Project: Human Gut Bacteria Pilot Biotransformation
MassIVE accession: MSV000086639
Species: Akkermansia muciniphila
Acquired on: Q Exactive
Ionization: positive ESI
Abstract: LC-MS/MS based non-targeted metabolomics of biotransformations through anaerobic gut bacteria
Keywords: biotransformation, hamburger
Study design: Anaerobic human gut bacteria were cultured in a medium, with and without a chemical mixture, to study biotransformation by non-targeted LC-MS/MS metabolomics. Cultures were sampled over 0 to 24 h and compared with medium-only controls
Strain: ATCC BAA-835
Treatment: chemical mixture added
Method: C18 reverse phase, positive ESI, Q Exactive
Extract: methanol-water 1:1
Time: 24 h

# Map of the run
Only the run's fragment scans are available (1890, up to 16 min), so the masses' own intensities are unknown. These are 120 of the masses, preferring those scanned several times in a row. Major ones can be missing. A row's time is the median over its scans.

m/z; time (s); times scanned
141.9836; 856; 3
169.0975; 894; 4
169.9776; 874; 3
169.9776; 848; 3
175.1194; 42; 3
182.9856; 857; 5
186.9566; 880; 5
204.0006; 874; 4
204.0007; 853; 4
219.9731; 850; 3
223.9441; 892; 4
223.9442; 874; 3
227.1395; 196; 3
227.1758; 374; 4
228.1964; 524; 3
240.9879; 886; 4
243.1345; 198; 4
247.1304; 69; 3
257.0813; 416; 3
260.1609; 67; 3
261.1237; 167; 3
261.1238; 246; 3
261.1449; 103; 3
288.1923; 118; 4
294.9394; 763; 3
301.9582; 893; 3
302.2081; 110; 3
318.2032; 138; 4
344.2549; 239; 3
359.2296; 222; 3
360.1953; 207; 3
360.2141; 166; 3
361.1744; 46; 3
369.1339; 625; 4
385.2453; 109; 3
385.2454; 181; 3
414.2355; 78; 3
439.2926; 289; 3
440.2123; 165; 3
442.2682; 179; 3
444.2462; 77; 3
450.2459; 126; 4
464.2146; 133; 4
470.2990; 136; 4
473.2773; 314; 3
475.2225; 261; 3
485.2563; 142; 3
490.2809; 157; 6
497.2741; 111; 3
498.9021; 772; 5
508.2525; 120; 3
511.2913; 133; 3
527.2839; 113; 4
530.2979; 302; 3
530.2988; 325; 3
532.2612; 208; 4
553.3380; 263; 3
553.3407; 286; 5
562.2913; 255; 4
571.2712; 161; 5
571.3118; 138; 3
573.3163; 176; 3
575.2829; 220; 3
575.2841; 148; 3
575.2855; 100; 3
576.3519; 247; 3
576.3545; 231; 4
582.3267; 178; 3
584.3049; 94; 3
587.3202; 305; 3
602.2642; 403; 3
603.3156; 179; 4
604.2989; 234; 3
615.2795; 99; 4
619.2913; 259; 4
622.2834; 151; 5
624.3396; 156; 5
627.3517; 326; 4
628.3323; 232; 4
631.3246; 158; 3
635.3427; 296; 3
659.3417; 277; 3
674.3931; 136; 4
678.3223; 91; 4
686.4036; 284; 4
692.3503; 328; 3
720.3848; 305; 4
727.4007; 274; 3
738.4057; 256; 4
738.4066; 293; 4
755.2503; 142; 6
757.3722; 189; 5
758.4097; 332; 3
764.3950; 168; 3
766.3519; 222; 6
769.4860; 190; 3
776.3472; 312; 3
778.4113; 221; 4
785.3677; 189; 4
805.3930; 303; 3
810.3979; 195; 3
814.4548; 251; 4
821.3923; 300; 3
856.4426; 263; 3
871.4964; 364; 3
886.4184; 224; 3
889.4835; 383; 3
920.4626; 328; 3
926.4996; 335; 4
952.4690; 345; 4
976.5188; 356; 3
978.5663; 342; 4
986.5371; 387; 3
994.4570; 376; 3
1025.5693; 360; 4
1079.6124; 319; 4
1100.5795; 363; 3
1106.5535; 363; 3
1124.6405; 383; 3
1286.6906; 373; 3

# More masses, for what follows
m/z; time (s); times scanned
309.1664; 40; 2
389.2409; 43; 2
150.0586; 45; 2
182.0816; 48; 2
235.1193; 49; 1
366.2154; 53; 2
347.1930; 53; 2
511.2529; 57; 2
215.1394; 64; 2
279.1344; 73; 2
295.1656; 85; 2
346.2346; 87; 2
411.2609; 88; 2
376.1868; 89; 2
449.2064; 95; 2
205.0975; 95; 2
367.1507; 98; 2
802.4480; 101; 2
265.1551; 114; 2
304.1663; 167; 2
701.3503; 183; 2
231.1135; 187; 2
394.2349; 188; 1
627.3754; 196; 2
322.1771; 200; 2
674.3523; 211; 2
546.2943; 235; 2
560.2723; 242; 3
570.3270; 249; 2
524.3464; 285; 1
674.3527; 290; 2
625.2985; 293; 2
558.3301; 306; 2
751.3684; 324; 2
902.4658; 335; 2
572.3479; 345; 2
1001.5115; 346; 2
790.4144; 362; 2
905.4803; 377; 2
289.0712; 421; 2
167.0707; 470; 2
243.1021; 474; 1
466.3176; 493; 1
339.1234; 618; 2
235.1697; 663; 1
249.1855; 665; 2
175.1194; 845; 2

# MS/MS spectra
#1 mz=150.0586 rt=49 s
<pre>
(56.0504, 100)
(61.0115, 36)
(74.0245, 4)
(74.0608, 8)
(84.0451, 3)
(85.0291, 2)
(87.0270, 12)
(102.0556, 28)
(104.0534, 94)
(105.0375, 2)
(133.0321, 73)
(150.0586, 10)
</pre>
Neutral formula C5H11NO2S ([M+H]+); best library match Methionine, SMILES CSCCC(N)C(=O)O.

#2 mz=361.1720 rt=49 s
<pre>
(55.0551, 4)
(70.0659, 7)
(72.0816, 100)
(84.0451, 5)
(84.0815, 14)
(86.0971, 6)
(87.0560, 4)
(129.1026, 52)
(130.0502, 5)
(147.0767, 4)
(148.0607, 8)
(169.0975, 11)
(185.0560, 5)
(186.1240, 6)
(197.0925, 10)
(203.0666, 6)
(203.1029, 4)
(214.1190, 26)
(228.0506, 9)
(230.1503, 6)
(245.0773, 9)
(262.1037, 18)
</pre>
Fragment formulas: 262.1037 C9H16N3O6+, 214.1190 C9H16N3O3+, 129.1026 C6H13N2O+, 72.0816 C4H10N+. [M+H]+ of C14H24N4O7; a weak lead is Val-Asn-Glu, CC(C)C(N)C(=O)NC(CC(N)=O)C(=O)NC(CCC(=O)O)C(=O)O or something close to it.

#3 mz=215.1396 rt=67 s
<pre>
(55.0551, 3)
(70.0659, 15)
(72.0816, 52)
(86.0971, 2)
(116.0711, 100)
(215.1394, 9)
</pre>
Neutral formula C10H18N2O3 ([M+H]+); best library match Valylproline, SMILES CC(C)C(N)C(=O)N1CCCC1C(=O)O. Class: Organic acids and derivatives / Carboxylic acids and derivatives.

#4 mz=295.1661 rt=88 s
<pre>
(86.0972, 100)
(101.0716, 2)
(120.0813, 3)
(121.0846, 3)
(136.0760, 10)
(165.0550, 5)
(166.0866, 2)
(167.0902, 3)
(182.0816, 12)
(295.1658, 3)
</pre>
Assigned ions: 182.0816 C9H12NO3+, 165.0550 C9H9O3+, 136.0760 C8H10NO+, 86.0972 C5H12N+. [M+H]+ of C15H22N2O4; a weak lead is H-Leu-Tyr-OH, CC(C)CC(N)C(=O)NC(Cc1ccc(O)cc1)C(=O)O or something close to it. Likely class: Carboxylic acids and derivatives.

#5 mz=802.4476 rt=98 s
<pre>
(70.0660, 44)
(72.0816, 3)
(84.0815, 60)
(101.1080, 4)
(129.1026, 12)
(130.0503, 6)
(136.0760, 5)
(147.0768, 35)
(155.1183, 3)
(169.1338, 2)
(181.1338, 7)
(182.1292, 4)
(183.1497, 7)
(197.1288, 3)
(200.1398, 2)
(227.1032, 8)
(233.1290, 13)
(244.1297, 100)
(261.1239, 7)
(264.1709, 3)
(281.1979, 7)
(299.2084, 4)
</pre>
[M+H]+ of C38H59N9O10; probably CC(NC(=O)C(N)CCCCN)C(=O)NC(C(=O)N1CCCC1C(=O)NC(Cc1ccc(O)cc1)C(=O)N1CCCC1C(=O)NC(CCC(N)=O)C(=O)O)C(C)C or a near isomer. Likely class: Carboxylic acids and derivatives.

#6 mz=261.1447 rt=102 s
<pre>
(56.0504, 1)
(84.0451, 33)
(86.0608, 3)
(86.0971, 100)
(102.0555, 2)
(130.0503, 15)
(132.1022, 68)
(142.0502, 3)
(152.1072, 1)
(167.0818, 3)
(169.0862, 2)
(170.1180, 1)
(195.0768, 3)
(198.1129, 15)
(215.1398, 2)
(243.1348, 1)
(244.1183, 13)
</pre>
[M+H]+, C11H20N2O5, CC(C)CC(NC(=O)CCC(N)C(=O)O)C(=O)O, gamma-Glutamylleucine [level 2] No standard was run, so an isomer is possible. (Organic acids and derivatives > Carboxylic acids and derivatives)

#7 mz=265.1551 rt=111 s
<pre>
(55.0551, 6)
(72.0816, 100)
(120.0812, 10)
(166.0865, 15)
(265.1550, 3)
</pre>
[M+H]+ of C14H20N2O3; probably Valylphenylalanine, CC(C)C(N)C(=O)NC(Cc1ccccc1)C(=O)O or a near isomer. Likely class: Carboxylic acids and derivatives.

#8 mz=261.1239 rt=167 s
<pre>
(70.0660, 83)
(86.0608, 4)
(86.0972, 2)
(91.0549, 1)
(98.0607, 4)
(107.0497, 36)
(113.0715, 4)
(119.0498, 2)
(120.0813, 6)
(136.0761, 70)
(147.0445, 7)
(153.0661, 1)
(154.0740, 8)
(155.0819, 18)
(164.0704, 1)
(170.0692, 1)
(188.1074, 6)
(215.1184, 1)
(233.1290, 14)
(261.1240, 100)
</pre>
cyclo(tyrosyl-prolyl), C14H16N2O3, [M+H]+, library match (level 2). SMILES O=C1C(Cc2ccc(O)cc2)N=C(O)C2CCCN12. Compound class: Organic acids and derivatives / Carboxylic acids and derivatives.

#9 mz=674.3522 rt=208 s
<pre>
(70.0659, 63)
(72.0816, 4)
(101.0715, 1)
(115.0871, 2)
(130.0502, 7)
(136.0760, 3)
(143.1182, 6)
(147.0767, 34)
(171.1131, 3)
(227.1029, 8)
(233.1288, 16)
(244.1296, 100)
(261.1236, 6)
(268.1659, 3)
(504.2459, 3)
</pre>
[M+H]+ of C32H47N7O9; a weak lead is CC(N)C(=O)NC(C(=O)N1CCCC1C(=O)NC(Cc1ccc(O)cc1)C(=O)N1CCCC1C(=O)NC(CCC(N)=O)C(=O)O)C(C)C or something close to it. Likely class: Carboxylic acids and derivatives.

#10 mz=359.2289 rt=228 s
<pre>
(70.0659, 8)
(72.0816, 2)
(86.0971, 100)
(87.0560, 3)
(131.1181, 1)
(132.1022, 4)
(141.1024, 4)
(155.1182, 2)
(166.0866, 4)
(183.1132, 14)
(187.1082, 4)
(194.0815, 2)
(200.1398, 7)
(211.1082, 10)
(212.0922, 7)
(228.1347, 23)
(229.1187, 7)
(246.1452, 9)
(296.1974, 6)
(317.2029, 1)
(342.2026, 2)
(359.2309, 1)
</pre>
[M+H]+ of C16H30N4O5; a weak lead is Leu-Asn-Ile, CCC(C)C(NC(=O)C(CC(N)=O)NC(=O)C(N)CC(C)C)C(=O)O or something close to it.
Possible structures for C16H30N4O5 [M+H]+ (probability):
  0.17 Leu-Asn-Ile, CCC(C)C(NC(=O)C(CC(N)=O)NC(=O)C(N)CC(C)C)C(=O)O
  0.12 Ile-Asn-Ile, CCC(C)C(N)C(=O)NC(CC(N)=O)C(=O)NC(C(=O)O)C(C)CC
  0.07 Ile-Asn-Leu, CCC(C)C(N)C(=O)NC(CC(N)=O)C(=O)NC(CC(C)C)C(=O)O
  0.06 Leu-Asn-Leu, CC(C)CC(N)C(=O)NC(CC(N)=O)C(=O)NC(CC(C)C)C(=O)O
  0.58 none of these

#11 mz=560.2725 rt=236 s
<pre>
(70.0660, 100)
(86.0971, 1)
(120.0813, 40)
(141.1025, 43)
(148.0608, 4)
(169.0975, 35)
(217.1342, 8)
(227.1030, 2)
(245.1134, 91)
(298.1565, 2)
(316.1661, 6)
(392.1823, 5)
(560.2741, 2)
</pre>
[M+H]+ of C27H37N5O8; probably CC(N)C(=O)N1CCCC1C(=O)NC(Cc1ccccc1)C(=O)N1CCCC1C(=O)NC(CCC(=O)O)C(=O)O or a near isomer. Likely class: Polypeptides.

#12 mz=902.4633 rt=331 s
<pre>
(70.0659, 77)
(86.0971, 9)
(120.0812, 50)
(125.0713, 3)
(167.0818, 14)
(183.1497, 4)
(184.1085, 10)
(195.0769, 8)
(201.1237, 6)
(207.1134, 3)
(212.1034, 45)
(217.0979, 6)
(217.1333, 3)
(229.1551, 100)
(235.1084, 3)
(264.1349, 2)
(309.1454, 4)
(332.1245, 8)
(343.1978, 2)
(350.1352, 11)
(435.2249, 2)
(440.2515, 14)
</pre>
[M+H]+ of C42H63N9O13; a weak lead is CCC(C)C(NC(=O)C1CCCN1C(=O)C(CC(N)=O)NC(=O)C1CCCN1C(=O)C(NC(=O)C(CC(=O)O)NC(=O)C(CO)NC(=O)C(N)Cc1ccccc1)C(C)CC)C(=O)O or something close to it. Likely class: Peptidomimetics.
Possible structures for C42H63N9O13 [M+H]+ (probability):
  0.28 CCC(C)C(NC(=O)C1CCCN1C(=O)C(CC(N)=O)NC(=O)C1CCCN1C(=O)C(NC(=O)C(CC(=O)O)NC(=O)C(CO)NC(=O)C(N)Cc1ccccc1)C(C)CC)C(=O)O
  0.03 CCC(C)C(NC(=O)C(CC(=O)O)NC(=O)C(CO)NC(=O)C(N)Cc1ccccc1)C(=O)N1CCCC1C(=O)NC(CC(N)=O)C(=O)N1CCCC1C(=O)NC(CC(C)C)C(=O)O (in silico)
  0.69 none of these

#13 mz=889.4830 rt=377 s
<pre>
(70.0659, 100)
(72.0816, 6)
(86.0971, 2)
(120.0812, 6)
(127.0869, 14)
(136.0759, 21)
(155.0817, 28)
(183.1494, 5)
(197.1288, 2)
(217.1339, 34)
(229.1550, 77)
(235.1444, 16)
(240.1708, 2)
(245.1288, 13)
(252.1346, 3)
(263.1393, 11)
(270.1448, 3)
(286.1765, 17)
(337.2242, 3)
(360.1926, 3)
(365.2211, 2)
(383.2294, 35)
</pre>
Fragments: 229.1550 C11H21N2O3+, 70.0659 C4H8N+. [M+H]+ of C46H64N8O10; a weak lead is CCC(C)C(NC(=O)C1CCCN1C(=O)CNC(=O)C1CCCN1C(=O)C(Cc1ccccc1)NC(=O)C1CCCN1C(=O)C(Cc1ccc(O)cc1)NC(=O)C(N)C(C)C)C(=O)O or something close to it.
Possible structures for C46H64N8O10 [M+H]+ (probability):
  0.23 CCC(C)C(NC(=O)C1CCCN1C(=O)CNC(=O)C1CCCN1C(=O)C(Cc1ccccc1)NC(=O)C1CCCN1C(=O)C(Cc1ccc(O)cc1)NC(=O)C(N)C(C)C)C(=O)O
  0.03 CCC(C)C(NC(=O)C1CCCN1C(=O)CNC(=O)C1CCCN1C(=O)C(Cc1ccccc1)NC(=O)C1CCCN1C(=O)C(NC(=O)C(N)Cc1ccc(O)cc1)C(C)C)C(=O)O (in silico)
  0.74 none of these

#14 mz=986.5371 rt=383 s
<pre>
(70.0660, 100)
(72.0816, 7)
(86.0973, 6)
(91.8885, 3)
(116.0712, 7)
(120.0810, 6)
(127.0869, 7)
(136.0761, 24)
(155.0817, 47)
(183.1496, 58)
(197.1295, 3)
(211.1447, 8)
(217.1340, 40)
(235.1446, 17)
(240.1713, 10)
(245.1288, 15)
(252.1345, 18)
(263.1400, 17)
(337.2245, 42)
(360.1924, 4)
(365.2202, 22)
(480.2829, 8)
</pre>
[M+H]+ of C51H71N9O11; a weak lead is CCC(C)C(NC(=O)C1CCCN1C(=O)CNC(=O)C1CCCN1C(=O)C(Cc1ccccc1)NC(=O)C1CCCN1C(=O)C(Cc1ccc(O)cc1)NC(=O)C(N)C(C)C)C(=O)N1CCCC1C(=O)O or something close to it.
Possible structures for C51H71N9O11 [M+H]+ (probability):
  0.35 CCC(C)C(NC(=O)C1CCCN1C(=O)CNC(=O)C1CCCN1C(=O)C(Cc1ccccc1)NC(=O)C1CCCN1C(=O)C(Cc1ccc(O)cc1)NC(=O)C(N)C(C)C)C(=O)N1CCCC1C(=O)O
  0.65 none of these

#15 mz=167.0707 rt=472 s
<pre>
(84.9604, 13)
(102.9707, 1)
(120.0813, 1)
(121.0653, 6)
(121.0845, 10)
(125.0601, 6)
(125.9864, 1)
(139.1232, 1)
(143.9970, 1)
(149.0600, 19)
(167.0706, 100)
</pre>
Losses from the precursor: H2O to 149.0600, C2H2O to 125.0601, CH2O2 to 121.0653. Fragment formulas: 149.0600 C9H9O2+, 125.0601 C7H9O2+, 121.0653 C8H9O+. Tentatively Paeonol, COc1ccc(C(C)=O)c(O)c1 (C9H10O3, [M+H]+). Likely class: Organooxygen compounds.
Possible structures for C9H10O3 [M+H]+ (probability):
  0.68 Paeonol, COc1ccc(C(C)=O)c(O)c1
  0.05 2'-Hydroxy-5'-methoxyacetophenone, COc1ccc(O)c(C(C)=O)c1
  0.05 COc1cccc(O)c1C(C)=O
  0.22 none of these

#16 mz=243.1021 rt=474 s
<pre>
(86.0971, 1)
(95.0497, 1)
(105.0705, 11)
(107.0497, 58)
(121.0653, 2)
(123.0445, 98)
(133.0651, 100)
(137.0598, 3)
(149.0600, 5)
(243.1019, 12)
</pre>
Equol, C15H14O3, [M+H]+, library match (level 2). SMILES Oc1ccc(C2COc3cc(O)ccc3C2)cc1. Belongs to Phenylpropanoids and polyketides / Isoflavonoids.

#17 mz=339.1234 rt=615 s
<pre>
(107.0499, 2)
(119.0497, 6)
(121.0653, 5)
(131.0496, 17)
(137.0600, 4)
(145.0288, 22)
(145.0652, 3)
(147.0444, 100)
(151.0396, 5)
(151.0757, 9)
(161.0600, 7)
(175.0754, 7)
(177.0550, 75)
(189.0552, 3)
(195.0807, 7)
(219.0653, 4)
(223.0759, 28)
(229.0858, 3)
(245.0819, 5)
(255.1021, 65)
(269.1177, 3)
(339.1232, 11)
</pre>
Demethoxycurcumin, C20H18O5, [M+H]+, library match (level 2). SMILES COc1cc(C=CC(=O)CC(=O)C=Cc2ccc(O)cc2)ccc1O. Class: Phenylpropanoids and polyketides > Diarylheptanoids.

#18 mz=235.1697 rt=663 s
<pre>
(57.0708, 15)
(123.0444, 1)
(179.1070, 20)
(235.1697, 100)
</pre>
Losses from the precursor: C4H8 to 179.1070. [M+H]+ of C15H22O2, probably 3,5-Ditert-butyl-4-hydroxybenzaldehyde, CC(C)(C)c1cc(C=O)cc(C(C)(C)C)c1O.
Possible structures for C15H22O2 [M+H]+ (probability):
  0.88 3,5-Ditert-butyl-4-hydroxybenzaldehyde, CC(C)(C)c1cc(C=O)cc(C(C)(C)C)c1O
  0.06 3,5-Di-tert-butylsalicylaldehyde, CC(C)(C)c1cc(C=O)c(O)c(C(C)(C)C)c1
  0.06 none of these

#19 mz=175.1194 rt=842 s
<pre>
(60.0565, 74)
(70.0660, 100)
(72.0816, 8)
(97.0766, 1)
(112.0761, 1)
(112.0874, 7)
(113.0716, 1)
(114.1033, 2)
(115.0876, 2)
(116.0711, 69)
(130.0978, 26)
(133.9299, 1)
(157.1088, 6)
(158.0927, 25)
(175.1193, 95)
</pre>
Losses from the precursor: NH3 to 158.0927, CH3NO to 130.0978. [M+H]+ of C6H14N4O2; a weak lead is Arginine, NC(N)=NCCCC(N)C(=O)O or something close to it. Likely class: Carboxylic acids and derivatives.
Possible structures for C6H14N4O2 [M+H]+ (probability):
  0.35 Arginine, NC(N)=NCCCC(N)C(=O)O
  0.65 none of these

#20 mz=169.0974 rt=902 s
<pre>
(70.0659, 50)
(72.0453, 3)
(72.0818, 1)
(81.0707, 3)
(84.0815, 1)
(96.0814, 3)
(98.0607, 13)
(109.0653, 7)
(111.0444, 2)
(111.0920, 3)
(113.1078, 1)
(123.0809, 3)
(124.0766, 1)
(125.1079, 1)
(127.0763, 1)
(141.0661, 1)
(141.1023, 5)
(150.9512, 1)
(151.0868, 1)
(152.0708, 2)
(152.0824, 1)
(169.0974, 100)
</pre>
Fragments: 98.0607 C5H8NO+, 70.0659 C4H8N+. [M+H]+ of C8H12N2O2; a weak lead is Cyclo(-Ala-Pro), CC1N=C(O)C2CCCN2C1=O or something close to it. Likely class: Carboxylic acids and derivatives.
Possible structures for C8H12N2O2 [M+H]+ (probability):
  0.41 Cyclo(-Ala-Pro), CC1N=C(O)C2CCCN2C1=O
  0.59 none of these

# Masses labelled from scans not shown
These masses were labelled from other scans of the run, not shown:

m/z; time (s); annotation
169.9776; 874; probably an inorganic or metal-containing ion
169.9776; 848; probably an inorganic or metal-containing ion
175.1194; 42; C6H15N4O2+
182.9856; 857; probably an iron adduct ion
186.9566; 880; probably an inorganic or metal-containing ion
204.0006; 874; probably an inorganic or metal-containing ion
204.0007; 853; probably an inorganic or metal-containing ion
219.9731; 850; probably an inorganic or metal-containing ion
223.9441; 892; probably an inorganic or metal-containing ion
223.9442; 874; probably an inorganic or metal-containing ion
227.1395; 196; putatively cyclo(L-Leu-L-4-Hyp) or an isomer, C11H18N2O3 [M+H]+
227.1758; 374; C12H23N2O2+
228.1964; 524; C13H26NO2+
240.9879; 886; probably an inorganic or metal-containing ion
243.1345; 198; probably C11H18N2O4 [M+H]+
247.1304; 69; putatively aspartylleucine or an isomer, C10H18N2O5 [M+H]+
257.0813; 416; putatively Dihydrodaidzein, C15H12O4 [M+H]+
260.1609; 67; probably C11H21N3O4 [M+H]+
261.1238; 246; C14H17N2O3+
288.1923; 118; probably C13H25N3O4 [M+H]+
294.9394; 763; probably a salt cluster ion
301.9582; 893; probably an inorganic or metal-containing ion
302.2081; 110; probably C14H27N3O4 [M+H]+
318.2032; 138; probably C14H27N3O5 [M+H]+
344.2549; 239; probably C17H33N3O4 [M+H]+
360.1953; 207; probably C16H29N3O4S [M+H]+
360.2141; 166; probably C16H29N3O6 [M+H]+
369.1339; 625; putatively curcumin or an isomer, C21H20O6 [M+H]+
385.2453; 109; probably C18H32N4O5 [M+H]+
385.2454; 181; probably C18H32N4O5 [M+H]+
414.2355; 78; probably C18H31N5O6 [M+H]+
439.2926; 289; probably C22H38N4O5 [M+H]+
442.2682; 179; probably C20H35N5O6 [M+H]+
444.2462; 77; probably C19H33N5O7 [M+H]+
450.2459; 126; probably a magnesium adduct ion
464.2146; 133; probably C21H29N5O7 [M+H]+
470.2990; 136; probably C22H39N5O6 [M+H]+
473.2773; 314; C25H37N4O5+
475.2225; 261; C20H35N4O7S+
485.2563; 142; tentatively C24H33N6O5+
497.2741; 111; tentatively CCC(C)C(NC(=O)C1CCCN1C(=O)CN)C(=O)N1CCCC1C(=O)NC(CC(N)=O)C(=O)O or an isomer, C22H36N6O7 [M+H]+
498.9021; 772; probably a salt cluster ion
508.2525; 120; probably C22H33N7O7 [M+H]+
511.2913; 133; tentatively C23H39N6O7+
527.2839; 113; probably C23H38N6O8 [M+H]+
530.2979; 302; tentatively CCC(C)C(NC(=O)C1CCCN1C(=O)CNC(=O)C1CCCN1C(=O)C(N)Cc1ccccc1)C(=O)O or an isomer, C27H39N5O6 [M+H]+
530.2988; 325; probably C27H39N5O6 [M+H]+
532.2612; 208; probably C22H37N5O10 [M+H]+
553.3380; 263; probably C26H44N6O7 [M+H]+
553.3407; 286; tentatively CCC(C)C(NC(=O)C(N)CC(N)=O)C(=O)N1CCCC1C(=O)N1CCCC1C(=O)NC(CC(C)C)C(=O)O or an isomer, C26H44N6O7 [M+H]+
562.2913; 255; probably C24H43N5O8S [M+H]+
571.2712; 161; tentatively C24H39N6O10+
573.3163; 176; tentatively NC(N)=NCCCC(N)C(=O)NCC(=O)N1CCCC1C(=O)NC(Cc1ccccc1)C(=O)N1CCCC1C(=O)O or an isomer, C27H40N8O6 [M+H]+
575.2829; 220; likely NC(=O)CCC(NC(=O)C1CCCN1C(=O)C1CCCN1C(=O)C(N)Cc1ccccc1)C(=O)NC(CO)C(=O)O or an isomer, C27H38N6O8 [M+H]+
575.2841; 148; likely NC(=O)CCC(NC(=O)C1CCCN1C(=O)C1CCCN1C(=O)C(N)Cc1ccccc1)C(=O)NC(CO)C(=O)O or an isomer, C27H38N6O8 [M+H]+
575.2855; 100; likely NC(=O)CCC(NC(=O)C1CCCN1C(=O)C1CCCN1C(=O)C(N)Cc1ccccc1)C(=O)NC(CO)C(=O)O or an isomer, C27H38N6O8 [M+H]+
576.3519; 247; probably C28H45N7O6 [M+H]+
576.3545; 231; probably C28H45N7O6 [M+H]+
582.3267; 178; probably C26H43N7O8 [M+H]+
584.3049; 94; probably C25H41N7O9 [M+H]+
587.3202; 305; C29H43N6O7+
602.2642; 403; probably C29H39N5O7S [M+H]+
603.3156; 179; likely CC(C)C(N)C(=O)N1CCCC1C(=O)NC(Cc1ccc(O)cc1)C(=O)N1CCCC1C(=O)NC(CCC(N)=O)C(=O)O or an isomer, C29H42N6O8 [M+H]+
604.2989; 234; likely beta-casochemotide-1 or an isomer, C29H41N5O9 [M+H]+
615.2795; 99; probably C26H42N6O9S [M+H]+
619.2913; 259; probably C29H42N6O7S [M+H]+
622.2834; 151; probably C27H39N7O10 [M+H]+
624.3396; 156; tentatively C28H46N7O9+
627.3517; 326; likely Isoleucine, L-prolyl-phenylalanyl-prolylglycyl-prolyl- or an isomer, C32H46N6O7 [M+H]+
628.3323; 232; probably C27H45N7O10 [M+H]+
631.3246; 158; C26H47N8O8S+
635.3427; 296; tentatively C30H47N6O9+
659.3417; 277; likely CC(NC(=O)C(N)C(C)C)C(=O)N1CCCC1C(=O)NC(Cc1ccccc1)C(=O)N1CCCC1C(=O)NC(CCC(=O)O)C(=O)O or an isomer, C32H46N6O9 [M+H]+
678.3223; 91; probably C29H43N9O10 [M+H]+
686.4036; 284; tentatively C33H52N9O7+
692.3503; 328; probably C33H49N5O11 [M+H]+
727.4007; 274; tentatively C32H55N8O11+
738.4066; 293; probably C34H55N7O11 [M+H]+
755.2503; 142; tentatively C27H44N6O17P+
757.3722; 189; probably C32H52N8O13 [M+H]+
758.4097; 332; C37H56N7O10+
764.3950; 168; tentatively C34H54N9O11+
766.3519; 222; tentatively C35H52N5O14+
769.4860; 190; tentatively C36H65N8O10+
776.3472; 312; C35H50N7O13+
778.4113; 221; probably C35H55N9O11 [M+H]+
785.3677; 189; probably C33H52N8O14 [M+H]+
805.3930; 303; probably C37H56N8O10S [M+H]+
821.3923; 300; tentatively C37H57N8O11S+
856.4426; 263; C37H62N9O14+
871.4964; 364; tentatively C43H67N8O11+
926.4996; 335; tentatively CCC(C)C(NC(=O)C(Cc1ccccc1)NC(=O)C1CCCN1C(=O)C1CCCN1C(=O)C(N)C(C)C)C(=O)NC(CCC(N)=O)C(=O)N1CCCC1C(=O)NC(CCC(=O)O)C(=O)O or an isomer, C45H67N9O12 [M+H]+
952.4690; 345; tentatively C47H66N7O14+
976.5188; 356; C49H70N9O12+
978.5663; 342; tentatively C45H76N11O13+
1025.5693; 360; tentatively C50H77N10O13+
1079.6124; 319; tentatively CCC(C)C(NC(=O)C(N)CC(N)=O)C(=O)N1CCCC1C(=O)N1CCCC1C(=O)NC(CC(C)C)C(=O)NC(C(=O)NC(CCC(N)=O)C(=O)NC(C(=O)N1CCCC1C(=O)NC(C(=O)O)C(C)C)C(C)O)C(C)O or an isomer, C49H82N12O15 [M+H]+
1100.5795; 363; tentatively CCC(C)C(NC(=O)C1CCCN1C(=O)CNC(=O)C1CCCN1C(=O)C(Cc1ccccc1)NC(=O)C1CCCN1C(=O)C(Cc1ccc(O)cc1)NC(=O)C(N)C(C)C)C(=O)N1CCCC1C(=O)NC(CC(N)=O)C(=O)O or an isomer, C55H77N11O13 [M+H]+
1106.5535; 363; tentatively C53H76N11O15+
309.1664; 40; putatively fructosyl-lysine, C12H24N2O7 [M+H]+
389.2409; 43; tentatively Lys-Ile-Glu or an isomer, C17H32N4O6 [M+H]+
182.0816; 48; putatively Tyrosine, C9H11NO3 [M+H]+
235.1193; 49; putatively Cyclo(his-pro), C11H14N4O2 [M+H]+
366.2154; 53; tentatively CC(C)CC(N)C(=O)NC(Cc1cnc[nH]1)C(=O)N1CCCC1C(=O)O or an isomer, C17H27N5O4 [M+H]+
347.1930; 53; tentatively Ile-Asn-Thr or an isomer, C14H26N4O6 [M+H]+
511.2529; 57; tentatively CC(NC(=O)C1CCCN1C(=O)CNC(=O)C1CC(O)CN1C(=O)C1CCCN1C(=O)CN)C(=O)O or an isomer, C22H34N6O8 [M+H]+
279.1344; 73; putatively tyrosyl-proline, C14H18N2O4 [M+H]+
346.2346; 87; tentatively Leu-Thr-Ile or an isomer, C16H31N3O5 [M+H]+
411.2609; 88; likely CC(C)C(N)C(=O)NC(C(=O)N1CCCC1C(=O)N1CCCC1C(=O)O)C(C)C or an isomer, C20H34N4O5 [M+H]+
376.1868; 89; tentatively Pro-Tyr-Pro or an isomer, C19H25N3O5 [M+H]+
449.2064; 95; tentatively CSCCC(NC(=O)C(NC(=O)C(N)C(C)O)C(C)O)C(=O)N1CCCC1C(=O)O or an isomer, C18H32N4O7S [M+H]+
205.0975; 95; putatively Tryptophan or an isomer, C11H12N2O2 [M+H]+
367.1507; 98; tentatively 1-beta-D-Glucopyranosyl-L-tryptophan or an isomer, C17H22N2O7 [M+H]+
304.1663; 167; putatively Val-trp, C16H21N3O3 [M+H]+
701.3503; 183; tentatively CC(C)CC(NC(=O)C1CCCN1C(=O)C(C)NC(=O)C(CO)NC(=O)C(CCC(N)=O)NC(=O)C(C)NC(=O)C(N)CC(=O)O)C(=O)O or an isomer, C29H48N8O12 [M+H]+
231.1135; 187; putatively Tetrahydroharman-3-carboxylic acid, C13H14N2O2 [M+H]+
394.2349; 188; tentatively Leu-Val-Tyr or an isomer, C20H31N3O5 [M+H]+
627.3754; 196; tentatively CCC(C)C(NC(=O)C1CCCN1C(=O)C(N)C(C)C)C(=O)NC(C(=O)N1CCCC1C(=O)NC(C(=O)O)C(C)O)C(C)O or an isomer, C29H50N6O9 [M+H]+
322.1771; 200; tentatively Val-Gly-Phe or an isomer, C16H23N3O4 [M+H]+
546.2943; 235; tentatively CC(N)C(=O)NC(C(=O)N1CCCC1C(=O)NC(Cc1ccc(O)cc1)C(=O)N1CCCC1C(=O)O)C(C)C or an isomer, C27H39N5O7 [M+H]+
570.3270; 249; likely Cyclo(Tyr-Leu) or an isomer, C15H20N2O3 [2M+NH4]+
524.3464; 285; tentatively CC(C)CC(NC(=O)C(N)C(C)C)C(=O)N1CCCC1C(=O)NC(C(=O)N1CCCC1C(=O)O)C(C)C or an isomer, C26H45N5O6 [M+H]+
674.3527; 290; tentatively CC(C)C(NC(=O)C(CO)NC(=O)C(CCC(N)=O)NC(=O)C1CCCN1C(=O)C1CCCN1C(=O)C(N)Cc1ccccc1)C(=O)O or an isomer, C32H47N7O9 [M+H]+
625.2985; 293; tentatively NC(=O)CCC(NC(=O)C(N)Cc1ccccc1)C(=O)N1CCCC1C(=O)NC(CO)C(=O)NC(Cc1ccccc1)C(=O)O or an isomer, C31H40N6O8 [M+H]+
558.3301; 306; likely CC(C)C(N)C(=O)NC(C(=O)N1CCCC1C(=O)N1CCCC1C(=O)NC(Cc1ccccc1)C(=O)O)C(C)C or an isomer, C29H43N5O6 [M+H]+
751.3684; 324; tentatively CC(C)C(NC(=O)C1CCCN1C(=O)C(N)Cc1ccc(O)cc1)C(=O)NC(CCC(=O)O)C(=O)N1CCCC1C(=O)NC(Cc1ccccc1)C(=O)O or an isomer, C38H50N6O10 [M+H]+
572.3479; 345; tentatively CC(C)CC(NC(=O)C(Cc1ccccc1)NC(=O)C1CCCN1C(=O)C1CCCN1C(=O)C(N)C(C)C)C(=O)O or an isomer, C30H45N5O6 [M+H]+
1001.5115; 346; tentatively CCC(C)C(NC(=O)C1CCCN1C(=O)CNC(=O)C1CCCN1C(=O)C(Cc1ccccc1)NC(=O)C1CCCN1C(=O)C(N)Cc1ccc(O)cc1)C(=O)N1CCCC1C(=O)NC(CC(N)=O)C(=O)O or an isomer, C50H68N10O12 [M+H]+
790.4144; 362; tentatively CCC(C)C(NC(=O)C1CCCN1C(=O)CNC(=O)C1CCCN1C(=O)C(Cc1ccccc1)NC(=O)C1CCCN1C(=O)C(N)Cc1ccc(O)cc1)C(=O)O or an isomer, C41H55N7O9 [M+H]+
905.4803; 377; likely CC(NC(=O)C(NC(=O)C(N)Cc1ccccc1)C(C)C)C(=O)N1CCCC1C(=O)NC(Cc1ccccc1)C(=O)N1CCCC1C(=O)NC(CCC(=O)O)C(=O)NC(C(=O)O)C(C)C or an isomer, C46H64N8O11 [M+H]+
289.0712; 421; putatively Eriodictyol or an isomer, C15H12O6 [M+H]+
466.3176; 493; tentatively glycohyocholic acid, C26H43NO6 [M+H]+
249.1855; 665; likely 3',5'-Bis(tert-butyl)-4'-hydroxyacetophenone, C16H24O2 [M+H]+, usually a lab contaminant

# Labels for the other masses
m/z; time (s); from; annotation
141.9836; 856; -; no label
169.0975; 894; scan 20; tentatively Cyclo(-Ala-Pro) or an isomer, C8H12N2O2 [M+H]+
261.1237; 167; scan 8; putatively cyclo(tyrosyl-prolyl), C14H16N2O3 [M+H]+
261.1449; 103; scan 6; putatively gamma-Glutamylleucine or an isomer, C11H20N2O5 [M+H]+
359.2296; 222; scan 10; tentatively Leu-Asn-Ile or an isomer, C16H30N4O5 [M+H]+
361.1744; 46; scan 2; tentatively Val-Asn-Glu or an isomer, C14H24N4O7 [M+H]+
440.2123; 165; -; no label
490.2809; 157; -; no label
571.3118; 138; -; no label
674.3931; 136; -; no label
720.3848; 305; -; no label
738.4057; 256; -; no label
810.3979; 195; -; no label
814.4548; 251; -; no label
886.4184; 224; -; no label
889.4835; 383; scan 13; tentatively CCC(C)C(NC(=O)C1CCCN1C(=O)CNC(=O)C1CCCN1C(=O)C(Cc1ccccc1)NC(=O)C1CCCN1C(=O)C(Cc1ccc(O)cc1)NC(=O)C(N)C(C)C)C(=O)O or an isomer, C46H64N8O10 [M+H]+
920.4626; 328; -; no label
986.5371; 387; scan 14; tentatively CCC(C)C(NC(=O)C1CCCN1C(=O)CNC(=O)C1CCCN1C(=O)C(Cc1ccccc1)NC(=O)C1CCCN1C(=O)C(Cc1ccc(O)cc1)NC(=O)C(N)C(C)C)C(=O)N1CCCC1C(=O)O or an isomer, C51H71N9O11 [M+H]+
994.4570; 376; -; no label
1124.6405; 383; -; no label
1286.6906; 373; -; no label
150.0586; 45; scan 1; putatively Methionine, C5H11NO2S [M+H]+
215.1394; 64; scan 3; putatively Valylproline, C10H18N2O3 [M+H]+
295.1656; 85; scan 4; tentatively H-Leu-Tyr-OH or an isomer, C15H22N2O4 [M+H]+
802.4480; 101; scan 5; likely CC(NC(=O)C(N)CCCCN)C(=O)NC(C(=O)N1CCCC1C(=O)NC(Cc1ccc(O)cc1)C(=O)N1CCCC1C(=O)NC(CCC(N)=O)C(=O)O)C(C)C or an isomer, C38H59N9O10 [M+H]+
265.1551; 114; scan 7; likely Valylphenylalanine or an isomer, C14H20N2O3 [M+H]+
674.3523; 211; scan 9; tentatively CC(N)C(=O)NC(C(=O)N1CCCC1C(=O)NC(Cc1ccc(O)cc1)C(=O)N1CCCC1C(=O)NC(CCC(N)=O)C(=O)O)C(C)C or an isomer, C32H47N7O9 [M+H]+
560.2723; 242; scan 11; likely CC(N)C(=O)N1CCCC1C(=O)NC(Cc1ccccc1)C(=O)N1CCCC1C(=O)NC(CCC(=O)O)C(=O)O or an isomer, C27H37N5O8 [M+H]+
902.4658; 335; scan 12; tentatively CCC(C)C(NC(=O)C1CCCN1C(=O)C(CC(N)=O)NC(=O)C1CCCN1C(=O)C(NC(=O)C(CC(=O)O)NC(=O)C(CO)NC(=O)C(N)Cc1ccccc1)C(C)CC)C(=O)O or an isomer, C42H63N9O13 [M+H]+
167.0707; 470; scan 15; tentatively Paeonol, C9H10O3 [M+H]+
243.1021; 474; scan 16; putatively Equol, C15H14O3 [M+H]+
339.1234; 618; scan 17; putatively Demethoxycurcumin, C20H18O5 [M+H]+
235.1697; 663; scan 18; likely 3,5-Ditert-butyl-4-hydroxybenzaldehyde, C15H22O2 [M+H]+, usually a lab contaminant
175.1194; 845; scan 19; tentatively Arginine or an isomer, C6H14N4O2 [M+H]+

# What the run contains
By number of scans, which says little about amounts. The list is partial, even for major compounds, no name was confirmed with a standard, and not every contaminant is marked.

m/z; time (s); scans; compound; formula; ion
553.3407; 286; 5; tentatively CCC(C)C(NC(=O)C(N)CC(N)=O)C(=O)N1CCCC1C(=O)N1CCCC1C(=O)NC(CC(C)C)C(=O)O or an isomer; C26H44N6O7; [M+H]+
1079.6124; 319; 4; tentatively CCC(C)C(NC(=O)C(N)CC(N)=O)C(=O)N1CCCC1C(=O)N1CCCC1C(=O)NC(CC(C)C)C(=O)NC(C(=O)NC(CCC(N)=O)C(=O)NC(C(=O)N1CCCC1C(=O)NC(C(=O)O)C(C)C)C(C)O)C(C)O or an isomer; C49H82N12O15; [M+H]+
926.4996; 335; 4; tentatively CCC(C)C(NC(=O)C(Cc1ccccc1)NC(=O)C1CCCN1C(=O)C1CCCN1C(=O)C(N)C(C)C)C(=O)NC(CCC(N)=O)C(=O)N1CCCC1C(=O)NC(CCC(=O)O)C(=O)O or an isomer; C45H67N9O12; [M+H]+
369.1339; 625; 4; putatively curcumin or an isomer; C21H20O6; [M+H]+
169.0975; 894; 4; tentatively Cyclo(-Ala-Pro) or an isomer; C8H12N2O2; [M+H]+
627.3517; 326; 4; likely Isoleucine, L-prolyl-phenylalanyl-prolylglycyl-prolyl- or an isomer; C32H46N6O7; [M+H]+
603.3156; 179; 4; likely CC(C)C(N)C(=O)N1CCCC1C(=O)NC(Cc1ccc(O)cc1)C(=O)N1CCCC1C(=O)NC(CCC(N)=O)C(=O)O or an isomer; C29H42N6O8; [M+H]+
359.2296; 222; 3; tentatively Leu-Asn-Ile or an isomer; C16H30N4O5; [M+H]+
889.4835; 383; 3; tentatively CCC(C)C(NC(=O)C1CCCN1C(=O)CNC(=O)C1CCCN1C(=O)C(Cc1ccccc1)NC(=O)C1CCCN1C(=O)C(Cc1ccc(O)cc1)NC(=O)C(N)C(C)C)C(=O)O or an isomer; C46H64N8O10; [M+H]+
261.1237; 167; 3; putatively cyclo(tyrosyl-prolyl); C14H16N2O3; [M+H]+
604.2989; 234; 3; likely beta-casochemotide-1 or an isomer; C29H41N5O9; [M+H]+
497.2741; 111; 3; tentatively CCC(C)C(NC(=O)C1CCCN1C(=O)CN)C(=O)N1CCCC1C(=O)NC(CC(N)=O)C(=O)O or an isomer; C22H36N6O7; [M+H]+
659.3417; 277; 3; likely CC(NC(=O)C(N)C(C)C)C(=O)N1CCCC1C(=O)NC(Cc1ccccc1)C(=O)N1CCCC1C(=O)NC(CCC(=O)O)C(=O)O or an isomer; C32H46N6O9; [M+H]+
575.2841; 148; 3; likely NC(=O)CCC(NC(=O)C1CCCN1C(=O)C1CCCN1C(=O)C(N)Cc1ccccc1)C(=O)NC(CO)C(=O)O or an isomer; C27H38N6O8; [M+H]+
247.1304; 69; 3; putatively aspartylleucine or an isomer; C10H18N2O5; [M+H]+
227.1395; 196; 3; putatively cyclo(L-Leu-L-4-Hyp) or an isomer; C11H18N2O3; [M+H]+
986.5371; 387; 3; tentatively CCC(C)C(NC(=O)C1CCCN1C(=O)CNC(=O)C1CCCN1C(=O)C(Cc1ccccc1)NC(=O)C1CCCN1C(=O)C(Cc1ccc(O)cc1)NC(=O)C(N)C(C)C)C(=O)N1CCCC1C(=O)O or an isomer; C51H71N9O11; [M+H]+
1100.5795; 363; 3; tentatively CCC(C)C(NC(=O)C1CCCN1C(=O)CNC(=O)C1CCCN1C(=O)C(Cc1ccccc1)NC(=O)C1CCCN1C(=O)C(Cc1ccc(O)cc1)NC(=O)C(N)C(C)C)C(=O)N1CCCC1C(=O)NC(CC(N)=O)C(=O)O or an isomer; C55H77N11O13; [M+H]+
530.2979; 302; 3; tentatively CCC(C)C(NC(=O)C1CCCN1C(=O)CNC(=O)C1CCCN1C(=O)C(N)Cc1ccccc1)C(=O)O or an isomer; C27H39N5O6; [M+H]+
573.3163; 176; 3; tentatively NC(N)=NCCCC(N)C(=O)NCC(=O)N1CCCC1C(=O)NC(Cc1ccccc1)C(=O)N1CCCC1C(=O)O or an isomer; C27H40N8O6; [M+H]+
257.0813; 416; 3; putatively Dihydrodaidzein; C15H12O4; [M+H]+
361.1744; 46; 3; tentatively Val-Asn-Glu or an isomer; C14H24N4O7; [M+H]+
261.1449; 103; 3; putatively gamma-Glutamylleucine or an isomer; C11H20N2O5; [M+H]+
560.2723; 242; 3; likely CC(N)C(=O)N1CCCC1C(=O)NC(Cc1ccccc1)C(=O)N1CCCC1C(=O)NC(CCC(=O)O)C(=O)O or an isomer; C27H37N5O8; [M+H]+
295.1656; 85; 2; tentatively H-Leu-Tyr-OH or an isomer; C15H22N2O4; [M+H]+
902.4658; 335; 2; tentatively CCC(C)C(NC(=O)C1CCCN1C(=O)C(CC(N)=O)NC(=O)C1CCCN1C(=O)C(NC(=O)C(CC(=O)O)NC(=O)C(CO)NC(=O)C(N)Cc1ccccc1)C(C)CC)C(=O)O or an isomer; C42H63N9O13; [M+H]+
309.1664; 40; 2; putatively fructosyl-lysine; C12H24N2O7; [M+H]+
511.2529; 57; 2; tentatively CC(NC(=O)C1CCCN1C(=O)CNC(=O)C1CC(O)CN1C(=O)C1CCCN1C(=O)CN)C(=O)O or an isomer; C22H34N6O8; [M+H]+
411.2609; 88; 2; likely CC(C)C(N)C(=O)NC(C(=O)N1CCCC1C(=O)N1CCCC1C(=O)O)C(C)C or an isomer; C20H34N4O5; [M+H]+
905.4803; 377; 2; likely CC(NC(=O)C(NC(=O)C(N)Cc1ccccc1)C(C)C)C(=O)N1CCCC1C(=O)NC(Cc1ccccc1)C(=O)N1CCCC1C(=O)NC(CCC(=O)O)C(=O)NC(C(=O)O)C(C)C or an isomer; C46H64N8O11; [M+H]+
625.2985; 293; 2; tentatively NC(=O)CCC(NC(=O)C(N)Cc1ccccc1)C(=O)N1CCCC1C(=O)NC(CO)C(=O)NC(Cc1ccccc1)C(=O)O or an isomer; C31H40N6O8; [M+H]+
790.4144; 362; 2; tentatively CCC(C)C(NC(=O)C1CCCN1C(=O)CNC(=O)C1CCCN1C(=O)C(Cc1ccccc1)NC(=O)C1CCCN1C(=O)C(N)Cc1ccc(O)cc1)C(=O)O or an isomer; C41H55N7O9; [M+H]+
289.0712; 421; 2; putatively Eriodictyol or an isomer; C15H12O6; [M+H]+
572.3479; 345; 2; tentatively CC(C)CC(NC(=O)C(Cc1ccccc1)NC(=O)C1CCCN1C(=O)C1CCCN1C(=O)C(N)C(C)C)C(=O)O or an isomer; C30H45N5O6; [M+H]+
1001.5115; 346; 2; tentatively CCC(C)C(NC(=O)C1CCCN1C(=O)CNC(=O)C1CCCN1C(=O)C(Cc1ccccc1)NC(=O)C1CCCN1C(=O)C(N)Cc1ccc(O)cc1)C(=O)N1CCCC1C(=O)NC(CC(N)=O)C(=O)O or an isomer; C50H68N10O12; [M+H]+
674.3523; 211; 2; tentatively CC(N)C(=O)NC(C(=O)N1CCCC1C(=O)NC(Cc1ccc(O)cc1)C(=O)N1CCCC1C(=O)NC(CCC(N)=O)C(=O)O)C(C)C or an isomer; C32H47N7O9; [M+H]+
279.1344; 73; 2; putatively tyrosyl-proline; C14H18N2O4; [M+H]+
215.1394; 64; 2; putatively Valylproline; C10H18N2O3; [M+H]+
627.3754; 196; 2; tentatively CCC(C)C(NC(=O)C1CCCN1C(=O)C(N)C(C)C)C(=O)NC(C(=O)N1CCCC1C(=O)NC(C(=O)O)C(C)O)C(C)O or an isomer; C29H50N6O9; [M+H]+
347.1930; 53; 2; tentatively Ile-Asn-Thr or an isomer; C14H26N4O6; [M+H]+
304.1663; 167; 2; putatively Val-trp; C16H21N3O3; [M+H]+
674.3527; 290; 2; tentatively CC(C)C(NC(=O)C(CO)NC(=O)C(CCC(N)=O)NC(=O)C1CCCN1C(=O)C1CCCN1C(=O)C(N)Cc1ccccc1)C(=O)O or an isomer; C32H47N7O9; [M+H]+
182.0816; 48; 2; putatively Tyrosine; C9H11NO3; [M+H]+
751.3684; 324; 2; tentatively CC(C)C(NC(=O)C1CCCN1C(=O)C(N)Cc1ccc(O)cc1)C(=O)NC(CCC(=O)O)C(=O)N1CCCC1C(=O)NC(Cc1ccccc1)C(=O)O or an isomer; C38H50N6O10; [M+H]+
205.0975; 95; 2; putatively Tryptophan or an isomer; C11H12N2O2; [M+H]+
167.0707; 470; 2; tentatively Paeonol; C9H10O3; [M+H]+
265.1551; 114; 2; likely Valylphenylalanine or an isomer; C14H20N2O3; [M+H]+
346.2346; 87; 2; tentatively Leu-Thr-Ile or an isomer; C16H31N3O5; [M+H]+
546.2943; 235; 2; tentatively CC(N)C(=O)NC(C(=O)N1CCCC1C(=O)NC(Cc1ccc(O)cc1)C(=O)N1CCCC1C(=O)O)C(C)C or an isomer; C27H39N5O7; [M+H]+
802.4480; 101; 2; likely CC(NC(=O)C(N)CCCCN)C(=O)NC(C(=O)N1CCCC1C(=O)NC(Cc1ccc(O)cc1)C(=O)N1CCCC1C(=O)NC(CCC(N)=O)C(=O)O)C(C)C or an isomer; C38H59N9O10; [M+H]+
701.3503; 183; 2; tentatively CC(C)CC(NC(=O)C1CCCN1C(=O)C(C)NC(=O)C(CO)NC(=O)C(CCC(N)=O)NC(=O)C(C)NC(=O)C(N)CC(=O)O)C(=O)O or an isomer; C29H48N8O12; [M+H]+
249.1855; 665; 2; likely 3',5'-Bis(tert-butyl)-4'-hydroxyacetophenone, usually a lab contaminant; C16H24O2; [M+H]+
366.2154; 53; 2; tentatively CC(C)CC(N)C(=O)NC(Cc1cnc[nH]1)C(=O)N1CCCC1C(=O)O or an isomer; C17H27N5O4; [M+H]+
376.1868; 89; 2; tentatively Pro-Tyr-Pro or an isomer; C19H25N3O5; [M+H]+
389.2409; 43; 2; tentatively Lys-Ile-Glu or an isomer; C17H32N4O6; [M+H]+
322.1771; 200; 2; tentatively Val-Gly-Phe or an isomer; C16H23N3O4; [M+H]+
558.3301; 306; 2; likely CC(C)C(N)C(=O)NC(C(=O)N1CCCC1C(=O)N1CCCC1C(=O)NC(Cc1ccccc1)C(=O)O)C(C)C or an isomer; C29H43N5O6; [M+H]+
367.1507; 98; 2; tentatively 1-beta-D-Glucopyranosyl-L-tryptophan or an isomer; C17H22N2O7; [M+H]+
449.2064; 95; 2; tentatively CSCCC(NC(=O)C(NC(=O)C(N)C(C)O)C(C)O)C(=O)N1CCCC1C(=O)O or an isomer; C18H32N4O7S; [M+H]+
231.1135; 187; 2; putatively Tetrahydroharman-3-carboxylic acid; C13H14N2O2; [M+H]+
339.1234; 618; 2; putatively Demethoxycurcumin; C20H18O5; [M+H]+
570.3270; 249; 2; likely Cyclo(Tyr-Leu) or an isomer; C15H20N2O3; [2M+NH4]+
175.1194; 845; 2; tentatively Arginine or an isomer; C6H14N4O2; [M+H]+
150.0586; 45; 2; putatively Methionine; C5H11NO2S; [M+H]+
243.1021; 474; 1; putatively Equol; C15H14O3; [M+H]+
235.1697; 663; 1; likely 3,5-Ditert-butyl-4-hydroxybenzaldehyde, usually a lab contaminant; C15H22O2; [M+H]+
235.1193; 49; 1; putatively Cyclo(his-pro); C11H14N4O2; [M+H]+
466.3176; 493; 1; tentatively glycohyocholic acid; C26H43NO6; [M+H]+
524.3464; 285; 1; tentatively CC(C)CC(NC(=O)C(N)C(C)C)C(=O)N1CCCC1C(=O)NC(C(=O)N1CCCC1C(=O)O)C(C)C or an isomer; C26H45N5O6; [M+H]+
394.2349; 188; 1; tentatively Leu-Val-Tyr or an isomer; C20H31N3O5; [M+H]+